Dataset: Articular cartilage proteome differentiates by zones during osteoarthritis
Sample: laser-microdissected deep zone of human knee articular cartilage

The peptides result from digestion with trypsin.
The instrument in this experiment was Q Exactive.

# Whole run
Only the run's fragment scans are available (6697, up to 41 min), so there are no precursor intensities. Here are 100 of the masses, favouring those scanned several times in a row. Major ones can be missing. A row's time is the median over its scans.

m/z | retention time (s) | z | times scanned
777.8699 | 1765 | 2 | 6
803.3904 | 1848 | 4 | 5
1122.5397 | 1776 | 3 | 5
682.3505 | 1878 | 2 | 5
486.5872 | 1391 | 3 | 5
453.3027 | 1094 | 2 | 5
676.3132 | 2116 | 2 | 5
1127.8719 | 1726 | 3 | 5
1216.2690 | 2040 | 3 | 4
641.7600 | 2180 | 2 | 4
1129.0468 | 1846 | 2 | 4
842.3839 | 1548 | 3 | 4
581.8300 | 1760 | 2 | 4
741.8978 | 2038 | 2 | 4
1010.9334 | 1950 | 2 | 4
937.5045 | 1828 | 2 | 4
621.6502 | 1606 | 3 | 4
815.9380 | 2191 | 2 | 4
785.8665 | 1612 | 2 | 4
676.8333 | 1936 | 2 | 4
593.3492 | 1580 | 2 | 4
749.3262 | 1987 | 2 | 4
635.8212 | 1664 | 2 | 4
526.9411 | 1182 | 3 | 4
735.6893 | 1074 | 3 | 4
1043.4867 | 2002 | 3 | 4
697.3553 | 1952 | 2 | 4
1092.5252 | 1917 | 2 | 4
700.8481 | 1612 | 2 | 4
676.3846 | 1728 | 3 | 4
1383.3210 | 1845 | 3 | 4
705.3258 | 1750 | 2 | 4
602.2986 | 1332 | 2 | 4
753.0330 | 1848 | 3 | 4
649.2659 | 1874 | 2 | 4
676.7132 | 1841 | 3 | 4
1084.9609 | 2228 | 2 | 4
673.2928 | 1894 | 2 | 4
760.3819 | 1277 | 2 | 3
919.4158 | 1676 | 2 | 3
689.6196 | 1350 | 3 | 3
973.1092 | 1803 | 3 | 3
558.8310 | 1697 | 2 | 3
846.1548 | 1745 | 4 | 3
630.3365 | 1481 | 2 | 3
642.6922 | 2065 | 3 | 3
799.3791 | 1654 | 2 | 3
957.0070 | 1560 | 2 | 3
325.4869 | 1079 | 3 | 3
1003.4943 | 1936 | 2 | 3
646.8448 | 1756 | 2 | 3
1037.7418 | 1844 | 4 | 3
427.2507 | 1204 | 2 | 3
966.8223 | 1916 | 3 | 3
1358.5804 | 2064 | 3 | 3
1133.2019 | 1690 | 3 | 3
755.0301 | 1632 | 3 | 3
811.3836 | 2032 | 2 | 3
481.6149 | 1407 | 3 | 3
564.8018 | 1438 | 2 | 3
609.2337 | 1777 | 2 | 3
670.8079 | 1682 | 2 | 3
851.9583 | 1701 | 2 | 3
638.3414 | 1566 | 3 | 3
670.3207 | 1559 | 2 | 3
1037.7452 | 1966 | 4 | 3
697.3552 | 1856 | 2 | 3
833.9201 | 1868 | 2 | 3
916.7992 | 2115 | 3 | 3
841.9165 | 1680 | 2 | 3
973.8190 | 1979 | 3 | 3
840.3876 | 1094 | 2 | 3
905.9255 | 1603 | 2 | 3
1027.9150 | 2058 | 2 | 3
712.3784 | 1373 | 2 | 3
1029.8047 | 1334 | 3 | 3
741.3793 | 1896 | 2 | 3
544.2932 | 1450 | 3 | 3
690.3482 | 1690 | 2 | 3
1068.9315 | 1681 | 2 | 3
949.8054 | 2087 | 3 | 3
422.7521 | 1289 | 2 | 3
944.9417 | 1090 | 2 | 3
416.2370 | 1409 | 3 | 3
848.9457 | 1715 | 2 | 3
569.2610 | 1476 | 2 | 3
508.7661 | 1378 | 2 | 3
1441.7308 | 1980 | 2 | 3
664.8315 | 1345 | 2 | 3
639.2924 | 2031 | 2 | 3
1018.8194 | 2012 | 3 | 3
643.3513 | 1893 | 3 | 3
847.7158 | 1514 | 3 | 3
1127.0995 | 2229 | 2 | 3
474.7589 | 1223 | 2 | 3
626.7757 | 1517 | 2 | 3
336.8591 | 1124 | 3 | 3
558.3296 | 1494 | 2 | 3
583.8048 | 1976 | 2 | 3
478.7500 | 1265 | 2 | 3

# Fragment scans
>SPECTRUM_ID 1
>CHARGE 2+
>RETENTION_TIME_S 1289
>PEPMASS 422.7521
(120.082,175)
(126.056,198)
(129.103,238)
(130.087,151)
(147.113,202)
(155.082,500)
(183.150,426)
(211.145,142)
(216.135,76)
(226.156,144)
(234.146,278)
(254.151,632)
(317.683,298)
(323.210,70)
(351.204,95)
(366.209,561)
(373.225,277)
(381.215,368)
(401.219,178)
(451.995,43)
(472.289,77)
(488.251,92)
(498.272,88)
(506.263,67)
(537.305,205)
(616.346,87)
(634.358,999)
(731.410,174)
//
Fragment matches: y1+ 147.11 | y2+ 234.15 | y3+ 381.22 | y5+ 537.31 | y6+ 634.36 | y6++ 317.68 | y7+ 731.41 | y7++ 366.21 | b2+ 211.15 | y1-H2O+ 129.10 | y1-NH3+ 130.09 | y2-H2O+ 216.14 | y6-H2O+ 616.35 | a2+ 183.15 | int. PG 155.08 | int. PGV 254.15 | int. PPGV 351.20 | int. PGVF 401.22 | int. PGVFS 488.25 | int. PPGVF 498.27 | imm. F 120.08
Rank 1: IPPGVFSK
Confidence: 0.99

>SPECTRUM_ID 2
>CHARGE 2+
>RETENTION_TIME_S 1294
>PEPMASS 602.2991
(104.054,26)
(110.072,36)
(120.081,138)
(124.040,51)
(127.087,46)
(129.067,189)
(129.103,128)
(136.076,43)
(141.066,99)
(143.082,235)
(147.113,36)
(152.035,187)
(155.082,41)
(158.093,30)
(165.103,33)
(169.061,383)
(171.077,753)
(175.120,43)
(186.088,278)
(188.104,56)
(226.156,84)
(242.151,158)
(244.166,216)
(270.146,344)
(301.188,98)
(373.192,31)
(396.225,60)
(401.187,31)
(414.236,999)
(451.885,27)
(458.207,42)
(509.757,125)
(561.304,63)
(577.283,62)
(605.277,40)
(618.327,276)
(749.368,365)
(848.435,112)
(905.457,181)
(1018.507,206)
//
Fragment matches: y1+ 147.11 | y2+ 244.17 | y3+ 301.19 | y4+ 414.24 | y5+ 561.30 | y6+ 618.33 | y7+ 749.37 | y8+ 848.44 | y9+ 905.46 | y10+ 1018.51 | y10++ 509.76 | b2+ 186.09 | y1-H2O+ 129.10 | y2-H2O+ 226.16 | y4-H2O+ 396.23 | b2-NH3+ 169.06 | a2+ 158.09 | int. GP-CO 127.09 | int. P(+15.99)G-CO 143.08 | int. GP 155.08 | int. P(+15.99)G 171.08 | int. P(+15.99)GV 270.15 | int. P(+15.99)GVM 401.19 | int. P(+15.99)GVMG 458.21 | int. P(+15.99)GVMGF 605.28 | imm. M 104.05 | imm. F 120.08
Rank 1: GQP(+15.99)GVMGFP(+15.99)GPK
Confidence: 0.90

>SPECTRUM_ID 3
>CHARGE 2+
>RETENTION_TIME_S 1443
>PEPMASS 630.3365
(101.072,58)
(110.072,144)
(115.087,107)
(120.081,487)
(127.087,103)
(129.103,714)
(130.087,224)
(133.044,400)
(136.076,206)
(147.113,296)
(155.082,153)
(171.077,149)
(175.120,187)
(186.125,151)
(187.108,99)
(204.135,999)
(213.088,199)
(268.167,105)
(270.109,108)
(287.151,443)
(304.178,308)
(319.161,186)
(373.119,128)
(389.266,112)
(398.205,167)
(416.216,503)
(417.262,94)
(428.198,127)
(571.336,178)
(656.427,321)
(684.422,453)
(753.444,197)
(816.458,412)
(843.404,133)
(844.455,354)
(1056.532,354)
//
Fragment matches: y1+ 147.11 | y2+ 204.14 | y3+ 319.16 | y4+ 416.22 | y8+ 843.40 | b2+ 304.18 | b3+ 417.26 | b5+ 571.34 | b6+ 684.42 | b7+ 844.46 | b9+ 1056.53 | y1-H2O+ 129.10 | y1-NH3+ 130.09 | y2-H2O+ 186.13 | y2-NH3+ 187.11 | y4-H2O+ 398.21 | b2-NH3+ 287.15 | a3+ 389.27 | a6+ 656.43 | a7+ 816.46 | int. PG-CO 127.09 | int. PG 155.08 | int. PD 213.09 | int. IPG 268.17 | int. PDG 270.11 | int. C(+57.02)PD 373.12 | int. PGLC(+57.02) 428.20 | imm. F 120.08 | imm. C(cam) 133.04
Rank 1: FRIPGLC(+57.02)PDGK
Confidence: 0.99

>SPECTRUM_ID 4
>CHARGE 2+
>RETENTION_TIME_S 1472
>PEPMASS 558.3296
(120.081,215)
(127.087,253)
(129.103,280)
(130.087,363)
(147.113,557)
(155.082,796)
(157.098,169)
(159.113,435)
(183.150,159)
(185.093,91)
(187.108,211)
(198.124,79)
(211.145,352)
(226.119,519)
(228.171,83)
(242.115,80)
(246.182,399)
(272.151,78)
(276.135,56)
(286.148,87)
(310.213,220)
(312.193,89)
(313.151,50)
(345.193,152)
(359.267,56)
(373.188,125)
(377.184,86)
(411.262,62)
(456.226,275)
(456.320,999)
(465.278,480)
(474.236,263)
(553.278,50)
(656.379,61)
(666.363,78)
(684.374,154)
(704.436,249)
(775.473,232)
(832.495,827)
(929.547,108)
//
Fragment matches: y1+ 147.11 | y2+ 246.18 | y3+ 359.27 | y4+ 456.32 | y6+ 704.44 | y7+ 775.47 | y8+ 832.50 | y9+ 929.55 | y9++ 465.28 | b2+ 187.11 | y1-H2O+ 129.10 | y1-NH3+ 130.09 | y2-H2O+ 228.17 | a2+ 159.11 | int. PG-CO 127.09 | int. PG 155.08 | int. SP-CO 157.10 | int. PL-CO 183.15 | int. SP 185.09 | int. PL 211.15 | int. PGA 226.12 | int. SPG 242.12 | int. GAF 276.14 | int. PLV 310.21 | int. TPL 312.19 | int. SPGA 313.15 | int. PGAF 373.19 | int. GAFT 377.18 | int. TPLV 411.26 | int. PGAFT 474.24 | imm. F 120.08
Rank 1: VSPGAFTPLVK
Confidence: 0.99

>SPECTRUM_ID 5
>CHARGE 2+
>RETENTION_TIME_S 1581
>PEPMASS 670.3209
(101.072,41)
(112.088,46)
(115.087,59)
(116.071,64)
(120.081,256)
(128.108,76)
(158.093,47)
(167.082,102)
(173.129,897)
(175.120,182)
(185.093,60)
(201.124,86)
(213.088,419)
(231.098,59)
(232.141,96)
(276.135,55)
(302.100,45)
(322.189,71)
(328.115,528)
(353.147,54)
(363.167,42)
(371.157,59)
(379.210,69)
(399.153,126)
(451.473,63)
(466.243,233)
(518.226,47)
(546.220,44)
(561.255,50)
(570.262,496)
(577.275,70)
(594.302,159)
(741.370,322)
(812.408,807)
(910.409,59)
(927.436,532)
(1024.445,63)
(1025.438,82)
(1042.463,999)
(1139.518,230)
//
Fragment matches: y1+ 175.12 | y2+ 232.14 | y3+ 379.21 | y4+ 466.24 | y5+ 594.30 | y6+ 741.37 | y7+ 812.41 | y8+ 927.44 | y9+ 1042.46 | y10+ 1139.52 | y10++ 570.26 | b2+ 201.12 | y1-NH3+ 158.09 | y5-NH3+ 577.28 | y8-NH3+ 910.41 | y9-H2O+ 1024.45 | y9-NH3+ 1025.44 | y10-H2O++ 561.26 | a2+ 173.13 | int. PD-CO 185.09 | int. PD 213.09 | int. FQ 276.14 | int. DN(+0.98)A 302.10 | int. PDN(+0.98) 328.12 | int. FQS 363.17 | int. PDN(+0.98)A 399.15 | int. PDN(+0.98)AF 546.22 | imm. Q 101.07 | imm. R-NH3 112.09 | imm. F 120.08
Rank 1: SIPDN(+0.98)AFQSFGR
Confidence: 0.99

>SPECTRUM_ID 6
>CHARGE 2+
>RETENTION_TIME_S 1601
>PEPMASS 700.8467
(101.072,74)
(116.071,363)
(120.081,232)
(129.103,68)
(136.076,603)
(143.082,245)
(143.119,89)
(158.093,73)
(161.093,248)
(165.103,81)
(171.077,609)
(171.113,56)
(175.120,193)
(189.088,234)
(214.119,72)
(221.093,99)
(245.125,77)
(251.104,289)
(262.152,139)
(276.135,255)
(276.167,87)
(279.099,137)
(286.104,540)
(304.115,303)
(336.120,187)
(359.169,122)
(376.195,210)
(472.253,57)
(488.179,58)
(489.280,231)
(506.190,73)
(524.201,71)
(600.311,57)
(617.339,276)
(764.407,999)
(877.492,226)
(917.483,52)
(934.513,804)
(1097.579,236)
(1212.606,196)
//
Fragment matches: y1+ 175.12 | y2+ 262.15 | y3+ 376.20 | y4+ 489.28 | y5+ 617.34 | y6+ 764.41 | y7+ 877.49 | y8+ 934.51 | y9+ 1097.58 | y10+ 1212.61 | b2+ 189.09 | b3+ 304.12 | b5+ 524.20 | y1-NH3+ 158.09 | y2-NH3+ 245.13 | y3-NH3+ 359.17 | y4-NH3+ 472.25 | y5-NH3+ 600.31 | y8-NH3+ 917.48 | b2-H2O+ 171.08 | b3-H2O+ 286.10 | b5-H2O+ 506.19 | a2+ 161.09 | int. GI-CO 143.12 | int. GI 171.11 | int. YG 221.09 | int. DY-CO 251.10 | int. FQ 276.14 | int. DY 279.10 | int. DYG 336.12 | imm. Q 101.07 | imm. F 120.08 | imm. Y 136.08
Rank 1: STDYGIFQINSR
Confidence: 0.99

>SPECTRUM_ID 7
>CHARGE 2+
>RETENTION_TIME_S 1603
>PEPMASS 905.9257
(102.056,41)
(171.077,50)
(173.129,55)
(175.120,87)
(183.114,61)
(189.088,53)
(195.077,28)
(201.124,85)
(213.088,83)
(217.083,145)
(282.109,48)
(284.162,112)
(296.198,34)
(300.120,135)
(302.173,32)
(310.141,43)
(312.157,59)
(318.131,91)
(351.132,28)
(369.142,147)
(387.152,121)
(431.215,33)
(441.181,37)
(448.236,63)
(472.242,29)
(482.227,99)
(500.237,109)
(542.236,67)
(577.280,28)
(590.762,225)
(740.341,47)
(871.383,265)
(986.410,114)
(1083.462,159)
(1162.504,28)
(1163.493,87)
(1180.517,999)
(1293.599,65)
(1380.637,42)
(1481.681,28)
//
Fragment matches: y1+ 175.12 | y3+ 448.24 | y4+ 577.28 | y5+ 740.34 | y6+ 871.38 | y7+ 986.41 | y8+ 1083.46 | y8++ 542.24 | y9+ 1180.52 | y9++ 590.76 | y10+ 1293.60 | y11+ 1380.64 | y12+ 1481.68 | b2+ 201.12 | b4+ 431.22 | y9-H2O+ 1162.50 | y9-NH3+ 1163.49 | b2-H2O+ 183.11 | b3-H2O+ 312.16 | b5-H2O+ 500.24 | a2+ 173.13 | a3+ 302.17 | int. TS-H2O 171.08 | int. TS 189.09 | int. PD 213.09 | int. SE 217.08 | int. SET-H2O 300.12 | int. PPD 310.14 | int. SET 318.13 | int. PPDM 441.18 | imm. E 102.06
Rank 1: ISETSLPPDMYEC(+57.02)LR
Confidence: 0.99

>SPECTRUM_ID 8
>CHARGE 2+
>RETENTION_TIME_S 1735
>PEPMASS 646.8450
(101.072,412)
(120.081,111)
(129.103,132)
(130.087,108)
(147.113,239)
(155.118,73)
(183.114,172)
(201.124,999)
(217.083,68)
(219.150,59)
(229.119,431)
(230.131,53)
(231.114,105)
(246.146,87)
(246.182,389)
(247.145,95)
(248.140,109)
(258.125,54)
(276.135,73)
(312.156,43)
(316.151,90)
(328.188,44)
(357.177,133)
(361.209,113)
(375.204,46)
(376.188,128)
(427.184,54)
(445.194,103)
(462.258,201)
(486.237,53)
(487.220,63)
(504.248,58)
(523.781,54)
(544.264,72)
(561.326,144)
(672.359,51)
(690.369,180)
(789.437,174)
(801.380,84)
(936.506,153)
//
Fragment matches: y1+ 147.11 | y2+ 246.18 | y3+ 361.21 | y4+ 462.26 | y5+ 561.33 | y6+ 690.37 | y7+ 789.44 | y8+ 936.51 | b2+ 229.12 | b3+ 357.18 | b4+ 504.25 | y1-H2O+ 129.10 | y1-NH3+ 130.09 | y6-H2O+ 672.36 | y9-H2O++ 523.78 | b4-H2O+ 486.24 | b4-NH3+ 487.22 | a2+ 201.12 | int. TD 217.08 | int. FV-CO 219.15 | int. FV 247.15 | int. QF-CO 248.14 | int. QF 276.14 | int. VTD 316.15 | int. VEV 328.19 | int. QFV 375.20 | int. FVE 376.19 | int. EVTD 445.19 | imm. Q 101.07 | imm. F 120.08
Rank 1: DLQFVEVTDVK
Confidence: 0.99

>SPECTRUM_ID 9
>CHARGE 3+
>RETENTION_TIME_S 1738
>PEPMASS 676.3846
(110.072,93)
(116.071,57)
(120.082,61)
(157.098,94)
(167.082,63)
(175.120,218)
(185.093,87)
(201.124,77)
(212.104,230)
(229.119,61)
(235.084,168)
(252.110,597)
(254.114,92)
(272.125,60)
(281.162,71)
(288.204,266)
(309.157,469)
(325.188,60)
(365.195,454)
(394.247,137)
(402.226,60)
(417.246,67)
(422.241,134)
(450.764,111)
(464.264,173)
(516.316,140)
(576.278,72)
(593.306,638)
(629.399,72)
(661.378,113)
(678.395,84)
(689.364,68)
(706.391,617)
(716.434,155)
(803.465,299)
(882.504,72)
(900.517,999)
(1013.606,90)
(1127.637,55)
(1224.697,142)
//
Fragment matches: y1+ 175.12 | y2+ 288.20 | y3+ 417.25 | y4+ 516.32 | y5+ 629.40 | y6+ 716.43 | y7+ 803.47 | y8+ 900.52 | y8++ 450.76 | y9+ 1013.61 | y12++ 661.38 | b2+ 252.11 | b3+ 365.20 | b4+ 464.26 | b5+ 593.31 | b6+ 706.39 | b7++ 402.23 | y8-H2O+ 882.50 | b2-NH3+ 235.08 | b5-NH3+ 576.28 | b6-NH3+ 689.36 | a6+ 678.40 | int. PS-CO 157.10 | int. PS-H2O 167.08 | int. PS 185.09 | int. SL 201.12 | int. PN 212.10 | int. VE 229.12 | int. PSS-H2O 254.11 | int. PSS 272.13 | int. PPN 309.16 | int. PNL 325.19 | int. IPPN 422.24 | imm. H 110.07
Rank 1: NHLVEIPPNLPSSLVELR
Confidence: 0.99

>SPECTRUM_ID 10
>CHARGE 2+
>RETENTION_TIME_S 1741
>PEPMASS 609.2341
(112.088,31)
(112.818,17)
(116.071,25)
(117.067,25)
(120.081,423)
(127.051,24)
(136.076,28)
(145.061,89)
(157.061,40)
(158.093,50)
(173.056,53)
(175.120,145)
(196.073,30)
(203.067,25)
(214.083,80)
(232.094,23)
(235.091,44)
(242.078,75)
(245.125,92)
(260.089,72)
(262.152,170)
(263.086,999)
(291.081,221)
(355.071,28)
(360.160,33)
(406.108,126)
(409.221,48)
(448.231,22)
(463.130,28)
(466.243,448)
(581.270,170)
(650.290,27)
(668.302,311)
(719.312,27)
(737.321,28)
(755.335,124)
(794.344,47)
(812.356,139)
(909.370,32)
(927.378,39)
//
Fragment matches: y1+ 175.12 | y2+ 262.15 | y3+ 409.22 | y4+ 466.24 | y5+ 581.27 | y6+ 668.30 | y7+ 755.34 | y8+ 812.36 | y9+ 927.38 | b2+ 291.08 | b3+ 406.11 | b4+ 463.13 | y1-NH3+ 158.09 | y2-NH3+ 245.13 | y4-H2O+ 448.23 | y6-H2O+ 650.29 | y7-H2O+ 737.32 | y8-H2O+ 794.34 | y9-H2O+ 909.37 | a2+ 263.09 | int. GS-CO 117.07 | int. GS-H2O 127.05 | int. GS 145.06 | int. DG 173.06 | int. SD 203.07 | int. GSS-H2O 214.08 | int. GSS 232.09 | int. DGS-H2O 242.08 | int. DGS 260.09 | imm. R-NH3 112.09 | imm. F 120.08
Rank 1: C(+39.99)FDGSSDGFSR
Confidence: 0.75

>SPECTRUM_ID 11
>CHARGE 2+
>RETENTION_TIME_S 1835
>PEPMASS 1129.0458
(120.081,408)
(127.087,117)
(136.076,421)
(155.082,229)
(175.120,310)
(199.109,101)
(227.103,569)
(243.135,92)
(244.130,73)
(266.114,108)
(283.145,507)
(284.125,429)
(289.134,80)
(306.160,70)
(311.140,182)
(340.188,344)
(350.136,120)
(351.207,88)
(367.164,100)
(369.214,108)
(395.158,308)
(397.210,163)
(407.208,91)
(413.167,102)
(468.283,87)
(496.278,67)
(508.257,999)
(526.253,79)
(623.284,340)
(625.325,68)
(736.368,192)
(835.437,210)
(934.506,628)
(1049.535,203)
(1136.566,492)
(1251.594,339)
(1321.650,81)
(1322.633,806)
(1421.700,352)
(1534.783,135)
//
Fragment matches: y1+ 175.12 | y2+ 306.16 | y3+ 407.21 | y4+ 508.26 | y5+ 623.28 | y6+ 736.37 | y7+ 835.44 | y8+ 934.51 | y9+ 1049.54 | y10+ 1136.57 | y11+ 1251.59 | y12+ 1322.63 | y13+ 1421.70 | y14+ 1534.78 | b2+ 311.14 | y2-NH3+ 289.13 | a2+ 283.15 | int. GP-CO 127.09 | int. GP 155.08 | int. PE-CO 199.11 | int. PE 227.10 | int. EL 243.14 | int. EGP-H2O 266.11 | int. EGP 284.13 | int. PEL 340.19 | int. YEG 350.14 | int. GPEL 397.21 | int. EGPE 413.17 | int. PELVAD 625.33 | imm. F 120.08 | imm. Y 136.08
Rank 1: FYEGPELVADSN(+0.98)VVLDTTMR
Confidence: 0.99

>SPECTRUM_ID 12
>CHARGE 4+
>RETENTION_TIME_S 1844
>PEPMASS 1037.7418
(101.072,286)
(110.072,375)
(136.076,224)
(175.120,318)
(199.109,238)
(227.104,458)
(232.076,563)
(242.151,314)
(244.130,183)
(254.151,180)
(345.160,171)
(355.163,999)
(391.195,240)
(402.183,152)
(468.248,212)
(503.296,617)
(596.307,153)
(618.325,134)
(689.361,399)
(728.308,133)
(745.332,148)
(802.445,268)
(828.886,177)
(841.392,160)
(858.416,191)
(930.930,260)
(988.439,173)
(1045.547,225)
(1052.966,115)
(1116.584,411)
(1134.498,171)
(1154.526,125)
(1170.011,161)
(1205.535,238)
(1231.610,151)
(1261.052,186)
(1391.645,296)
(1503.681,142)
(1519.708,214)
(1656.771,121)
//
Fragment matches: y1+ 175.12 | y4+ 503.30 | y5+ 618.33 | y6+ 689.36 | y7+ 802.45 | y9+ 1045.55 | y10+ 1116.58 | y11+ 1231.61 | y12+ 1391.65 | y13+ 1519.71 | y14+ 1656.77 | y14++ 828.89 | y16++ 930.93 | y17++ 988.44 | y18++ 1052.97 | y19++ 1134.50 | y20++ 1170.01 | y21++ 1205.54 | b2+ 232.08 | b3+ 345.16 | b7+ 745.33 | b8+ 858.42 | y22-NH3++ 1261.05 | b7-NH3+ 728.31 | b8-NH3+ 841.39 | int. TP 199.11 | int. PE 227.10 | int. LQ 242.15 | int. PEQ 355.16 | int. C(+57.02)LQ 402.18 | int. PEQL 468.25 | int. PEQLQ 596.31 | imm. Q 101.07 | imm. H 110.07 | imm. Y 136.08
Rank 1: AC(+57.02)LQNSAIIATPEQLQAAYEDGFHQC(+57.02)DAGWLADQTVR
Confidence: 0.99

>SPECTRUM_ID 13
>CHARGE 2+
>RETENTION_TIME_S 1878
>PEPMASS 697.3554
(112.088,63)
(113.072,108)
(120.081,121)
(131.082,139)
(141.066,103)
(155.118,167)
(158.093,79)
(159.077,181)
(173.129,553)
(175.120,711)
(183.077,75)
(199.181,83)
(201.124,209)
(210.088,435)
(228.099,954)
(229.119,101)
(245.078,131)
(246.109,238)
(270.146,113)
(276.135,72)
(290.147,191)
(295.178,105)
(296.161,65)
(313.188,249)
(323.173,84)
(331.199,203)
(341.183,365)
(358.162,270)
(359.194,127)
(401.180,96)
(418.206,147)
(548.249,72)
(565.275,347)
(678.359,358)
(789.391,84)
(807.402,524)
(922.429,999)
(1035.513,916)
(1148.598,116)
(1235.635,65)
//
Fragment matches: y1+ 175.12 | y2+ 290.15 | y3+ 418.21 | y4+ 565.28 | y5+ 678.36 | y6+ 807.40 | y7+ 922.43 | y8+ 1035.51 | y9+ 1148.60 | y10+ 1235.64 | b2+ 159.08 | b3+ 246.11 | b4+ 359.19 | y1-NH3+ 158.09 | y3-NH3+ 401.18 | y4-NH3+ 548.25 | y6-H2O+ 789.39 | b2-H2O+ 141.07 | b3-H2O+ 228.10 | b4-H2O+ 341.18 | a2+ 131.08 | a4+ 331.20 | int. SI-CO 173.13 | int. SI 201.12 | int. ID 229.12 | int. DE 245.08 | int. FQ 276.14 | int. IDE 358.16 | imm. R-NH3 112.09 | imm. F 120.08
Rank 1: ASSIIDELFQDR
Confidence: 0.99

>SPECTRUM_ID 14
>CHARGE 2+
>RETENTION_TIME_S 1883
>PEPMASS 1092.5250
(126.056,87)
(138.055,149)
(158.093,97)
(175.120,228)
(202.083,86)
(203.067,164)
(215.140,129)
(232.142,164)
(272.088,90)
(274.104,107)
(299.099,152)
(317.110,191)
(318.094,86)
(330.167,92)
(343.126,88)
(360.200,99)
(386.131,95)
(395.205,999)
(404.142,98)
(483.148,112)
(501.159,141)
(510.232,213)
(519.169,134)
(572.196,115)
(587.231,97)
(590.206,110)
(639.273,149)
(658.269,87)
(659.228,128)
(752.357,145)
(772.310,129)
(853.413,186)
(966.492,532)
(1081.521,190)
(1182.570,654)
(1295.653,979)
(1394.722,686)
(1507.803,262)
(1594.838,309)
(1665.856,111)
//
Fragment matches: y1+ 175.12 | y2+ 232.14 | y3+ 395.21 | y4+ 510.23 | y5+ 639.27 | y6+ 752.36 | y7+ 853.41 | y8+ 966.49 | y9+ 1081.52 | y10+ 1182.57 | y11+ 1295.65 | y12+ 1394.72 | y13+ 1507.80 | y14+ 1594.84 | b3+ 202.08 | b4+ 317.11 | b5+ 404.14 | b6+ 519.17 | b7+ 590.21 | y1-NH3+ 158.09 | b4-H2O+ 299.10 | b5-H2O+ 386.13 | b6-H2O+ 501.16 | b7-H2O+ 572.20 | b8-H2O+ 659.23 | b9-H2O+ 772.31 | int. SD 203.07 | int. IT 215.14 | int. SDA 274.10 | int. DSD 318.09 | int. ITD 330.17
Rank 1: GGSDSDASLVITDLTLEDYGR
Confidence: 0.99

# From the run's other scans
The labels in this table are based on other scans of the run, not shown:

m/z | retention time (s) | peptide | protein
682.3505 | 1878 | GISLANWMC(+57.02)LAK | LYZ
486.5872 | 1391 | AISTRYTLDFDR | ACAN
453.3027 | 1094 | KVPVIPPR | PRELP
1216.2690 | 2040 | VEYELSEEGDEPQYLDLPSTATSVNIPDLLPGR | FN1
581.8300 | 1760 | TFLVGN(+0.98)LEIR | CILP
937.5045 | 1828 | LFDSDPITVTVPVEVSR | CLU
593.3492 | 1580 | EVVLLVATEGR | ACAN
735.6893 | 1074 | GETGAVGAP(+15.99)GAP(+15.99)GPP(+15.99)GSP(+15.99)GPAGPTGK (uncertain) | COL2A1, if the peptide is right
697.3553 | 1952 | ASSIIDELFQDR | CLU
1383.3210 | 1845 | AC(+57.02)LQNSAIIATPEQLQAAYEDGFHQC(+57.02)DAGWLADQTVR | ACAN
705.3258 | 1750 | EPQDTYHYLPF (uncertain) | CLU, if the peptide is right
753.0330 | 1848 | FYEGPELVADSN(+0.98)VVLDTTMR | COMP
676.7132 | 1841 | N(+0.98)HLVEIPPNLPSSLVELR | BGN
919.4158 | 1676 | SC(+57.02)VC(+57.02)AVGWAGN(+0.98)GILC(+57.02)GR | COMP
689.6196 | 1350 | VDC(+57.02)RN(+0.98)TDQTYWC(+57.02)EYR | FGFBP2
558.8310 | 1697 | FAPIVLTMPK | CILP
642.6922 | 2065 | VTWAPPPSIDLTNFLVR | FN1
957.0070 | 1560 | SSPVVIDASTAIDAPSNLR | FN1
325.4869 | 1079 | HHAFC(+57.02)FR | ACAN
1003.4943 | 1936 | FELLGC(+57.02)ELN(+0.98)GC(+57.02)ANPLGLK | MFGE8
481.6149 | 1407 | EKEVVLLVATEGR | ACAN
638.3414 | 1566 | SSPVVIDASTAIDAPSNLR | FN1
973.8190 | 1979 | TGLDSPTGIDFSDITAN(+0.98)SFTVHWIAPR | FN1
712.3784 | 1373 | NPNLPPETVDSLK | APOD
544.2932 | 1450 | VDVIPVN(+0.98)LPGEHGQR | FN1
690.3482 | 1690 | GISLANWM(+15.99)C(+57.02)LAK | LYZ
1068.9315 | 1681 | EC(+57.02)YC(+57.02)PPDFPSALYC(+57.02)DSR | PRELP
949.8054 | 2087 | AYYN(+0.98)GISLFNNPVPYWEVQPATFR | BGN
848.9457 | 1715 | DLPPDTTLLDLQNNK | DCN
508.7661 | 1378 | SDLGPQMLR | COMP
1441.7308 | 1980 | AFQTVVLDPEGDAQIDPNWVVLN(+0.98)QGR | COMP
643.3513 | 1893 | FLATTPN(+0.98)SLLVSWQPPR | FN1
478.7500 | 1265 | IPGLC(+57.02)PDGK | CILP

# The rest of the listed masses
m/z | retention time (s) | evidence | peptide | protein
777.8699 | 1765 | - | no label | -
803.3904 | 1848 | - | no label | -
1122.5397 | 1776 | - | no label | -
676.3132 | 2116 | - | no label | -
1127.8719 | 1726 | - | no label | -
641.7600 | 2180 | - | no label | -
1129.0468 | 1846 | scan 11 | FYEGPELVADSN(+0.98)VVLDTTMR | COMP
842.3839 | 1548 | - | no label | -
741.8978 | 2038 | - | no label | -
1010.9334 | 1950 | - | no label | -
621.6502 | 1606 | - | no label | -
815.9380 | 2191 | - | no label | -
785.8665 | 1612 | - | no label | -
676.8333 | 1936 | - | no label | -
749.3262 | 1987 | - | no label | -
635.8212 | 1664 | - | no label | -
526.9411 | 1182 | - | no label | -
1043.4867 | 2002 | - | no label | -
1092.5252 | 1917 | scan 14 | GGSDSDASLVITDLTLEDYGR | HAPLN1
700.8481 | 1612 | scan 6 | STDYGIFQINSR | LYZ
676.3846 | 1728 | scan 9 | NHLVEIPPNLPSSLVELR | BGN
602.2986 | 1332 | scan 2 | GQP(+15.99)GVMGFP(+15.99)GPK | COL2A1 (or a close relative)
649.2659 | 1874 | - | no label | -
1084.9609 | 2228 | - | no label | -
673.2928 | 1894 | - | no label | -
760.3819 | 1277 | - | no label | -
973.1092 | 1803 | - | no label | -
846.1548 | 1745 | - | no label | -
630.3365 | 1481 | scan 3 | FRIPGLC(+57.02)PDGK | CILP
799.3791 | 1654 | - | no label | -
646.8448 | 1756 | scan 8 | DLQFVEVTDVK | FN1
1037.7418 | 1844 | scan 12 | AC(+57.02)LQNSAIIATPEQLQAAYEDGFHQC(+57.02)DAGWLADQTVR | ACAN
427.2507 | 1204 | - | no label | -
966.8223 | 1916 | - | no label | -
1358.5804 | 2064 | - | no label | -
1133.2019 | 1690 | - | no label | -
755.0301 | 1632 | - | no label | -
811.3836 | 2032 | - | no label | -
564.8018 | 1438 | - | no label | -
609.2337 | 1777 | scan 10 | C(+39.99)FDGSSDGFSR (uncertain) | CILP2, if the peptide is right
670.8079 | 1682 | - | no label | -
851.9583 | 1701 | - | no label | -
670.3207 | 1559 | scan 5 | SIPDN(+0.98)AFQSFGR | CHAD
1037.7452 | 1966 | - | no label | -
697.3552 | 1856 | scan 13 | ASSIIDELFQDR | CLU
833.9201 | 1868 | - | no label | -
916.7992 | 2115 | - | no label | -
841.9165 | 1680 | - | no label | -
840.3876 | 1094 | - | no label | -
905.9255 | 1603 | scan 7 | ISETSLPPDMYEC(+57.02)LR | LUM
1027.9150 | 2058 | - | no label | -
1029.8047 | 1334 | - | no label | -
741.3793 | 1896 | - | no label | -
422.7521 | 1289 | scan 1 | IPPGVFSK | PRELP
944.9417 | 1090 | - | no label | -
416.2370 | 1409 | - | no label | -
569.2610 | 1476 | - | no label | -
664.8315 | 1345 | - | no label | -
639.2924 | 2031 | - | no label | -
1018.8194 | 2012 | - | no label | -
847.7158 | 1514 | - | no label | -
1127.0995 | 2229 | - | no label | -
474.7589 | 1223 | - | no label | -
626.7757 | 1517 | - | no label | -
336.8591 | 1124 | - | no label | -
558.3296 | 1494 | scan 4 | VSPGAFTPLVK | DCN
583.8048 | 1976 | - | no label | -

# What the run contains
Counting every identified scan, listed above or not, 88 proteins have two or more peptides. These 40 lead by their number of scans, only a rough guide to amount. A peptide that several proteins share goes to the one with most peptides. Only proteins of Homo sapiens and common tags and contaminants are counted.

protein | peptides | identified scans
Fibronectin (FN1, P02751) | 134 | 305
Aggrecan core protein (ACAN, P16112) | 69 | 233
Cartilage oligomeric matrix protein (COMP, P49747) | 74 | 176
Collagen alpha-1(II) chain (COL2A1, P02458) | 61 | 166
Cartilage intermediate layer protein 1 (CILP, O75339) | 66 | 132
Clusterin (CLU, P10909) | 35 | 83
Prolargin (PRELP, P51888) | 27 | 63
Collagen alpha-1(III) chain (COL3A1, P02461) | 33 | 61
Decorin (DCN, P07585) | 23 | 45
Lysozyme C (LYZ, P61626) | 18 | 44
Hyaluronan and proteoglycan link protein 1 (HAPLN1, P10915) | 22 | 41
Biglycan (BGN, P21810) | 17 | 41
Cartilage intermediate layer protein 2 (CILP2, Q8IUL8) | 25 | 34
Collagen alpha-3(VI) chain (COL6A3, P12111) | 25 | 31
Lactadherin (MFGE8, Q08431) | 18 | 29
Fibroblast growth factor-binding protein 2 (FGFBP2, Q9BYJ0) | 15 | 28
Alpha-2-macroglobulin (A2M, P01023) | 22 | 26
Phospholipase A2, membrane associated (PLA2G2A, P14555) | 13 | 25
Lumican (LUM, P51884) | 11 | 22
Matrilin-3 (MATN3, O15232) | 13 | 20
Chondroadherin (CHAD, O15335) | 12 | 20
Angiogenin (ANG, P03950) | 9 | 18
Thrombospondin-1 (THBS1, P07996) | 15 | 16
Fibromodulin (FMOD, Q06828) | 8 | 16
Apolipoprotein D (APOD, P05090) | 10 | 15
Ribonuclease 4 (RNASE4, P34096) | 7 | 15
Trypsin (P00761, Sus scrofa), a common contaminant | 7 | 14
Angiopoietin-related protein 2 (ANGPTL2, Q9UKU9) | 9 | 12
Vimentin (VIM, P08670) | 11 | 11
Procollagen C-endopeptidase enhancer 2 (PCOLCE2, Q9UKZ9) | 9 | 11
Mimecan (OGN, P20774) | 10 | 10
Complement factor H (CFH, P08603) | 8 | 9
Coiled-coil domain-containing protein 80 (CCDC80, Q76M96) | 7 | 9
Antileukoproteinase (SLPI, P03973) | 3 | 9
Metalloproteinase inhibitor 3 (TIMP3, P35625) | 6 | 8
Tumor necrosis factor receptor superfamily member 11B (TNFRSF11B, O00300) | 6 | 8
Target of Nesh-SH3 (ABI3BP, Q7Z7G0) | 5 | 8
Collagen alpha-1(VI) chain (COL6A1, P12109) | 7 | 7
Collagen alpha-2(V) chain (COL5A2, P05997) | 7 | 7
Serine protease HTRA1 (HTRA1, Q92743) | 7 | 7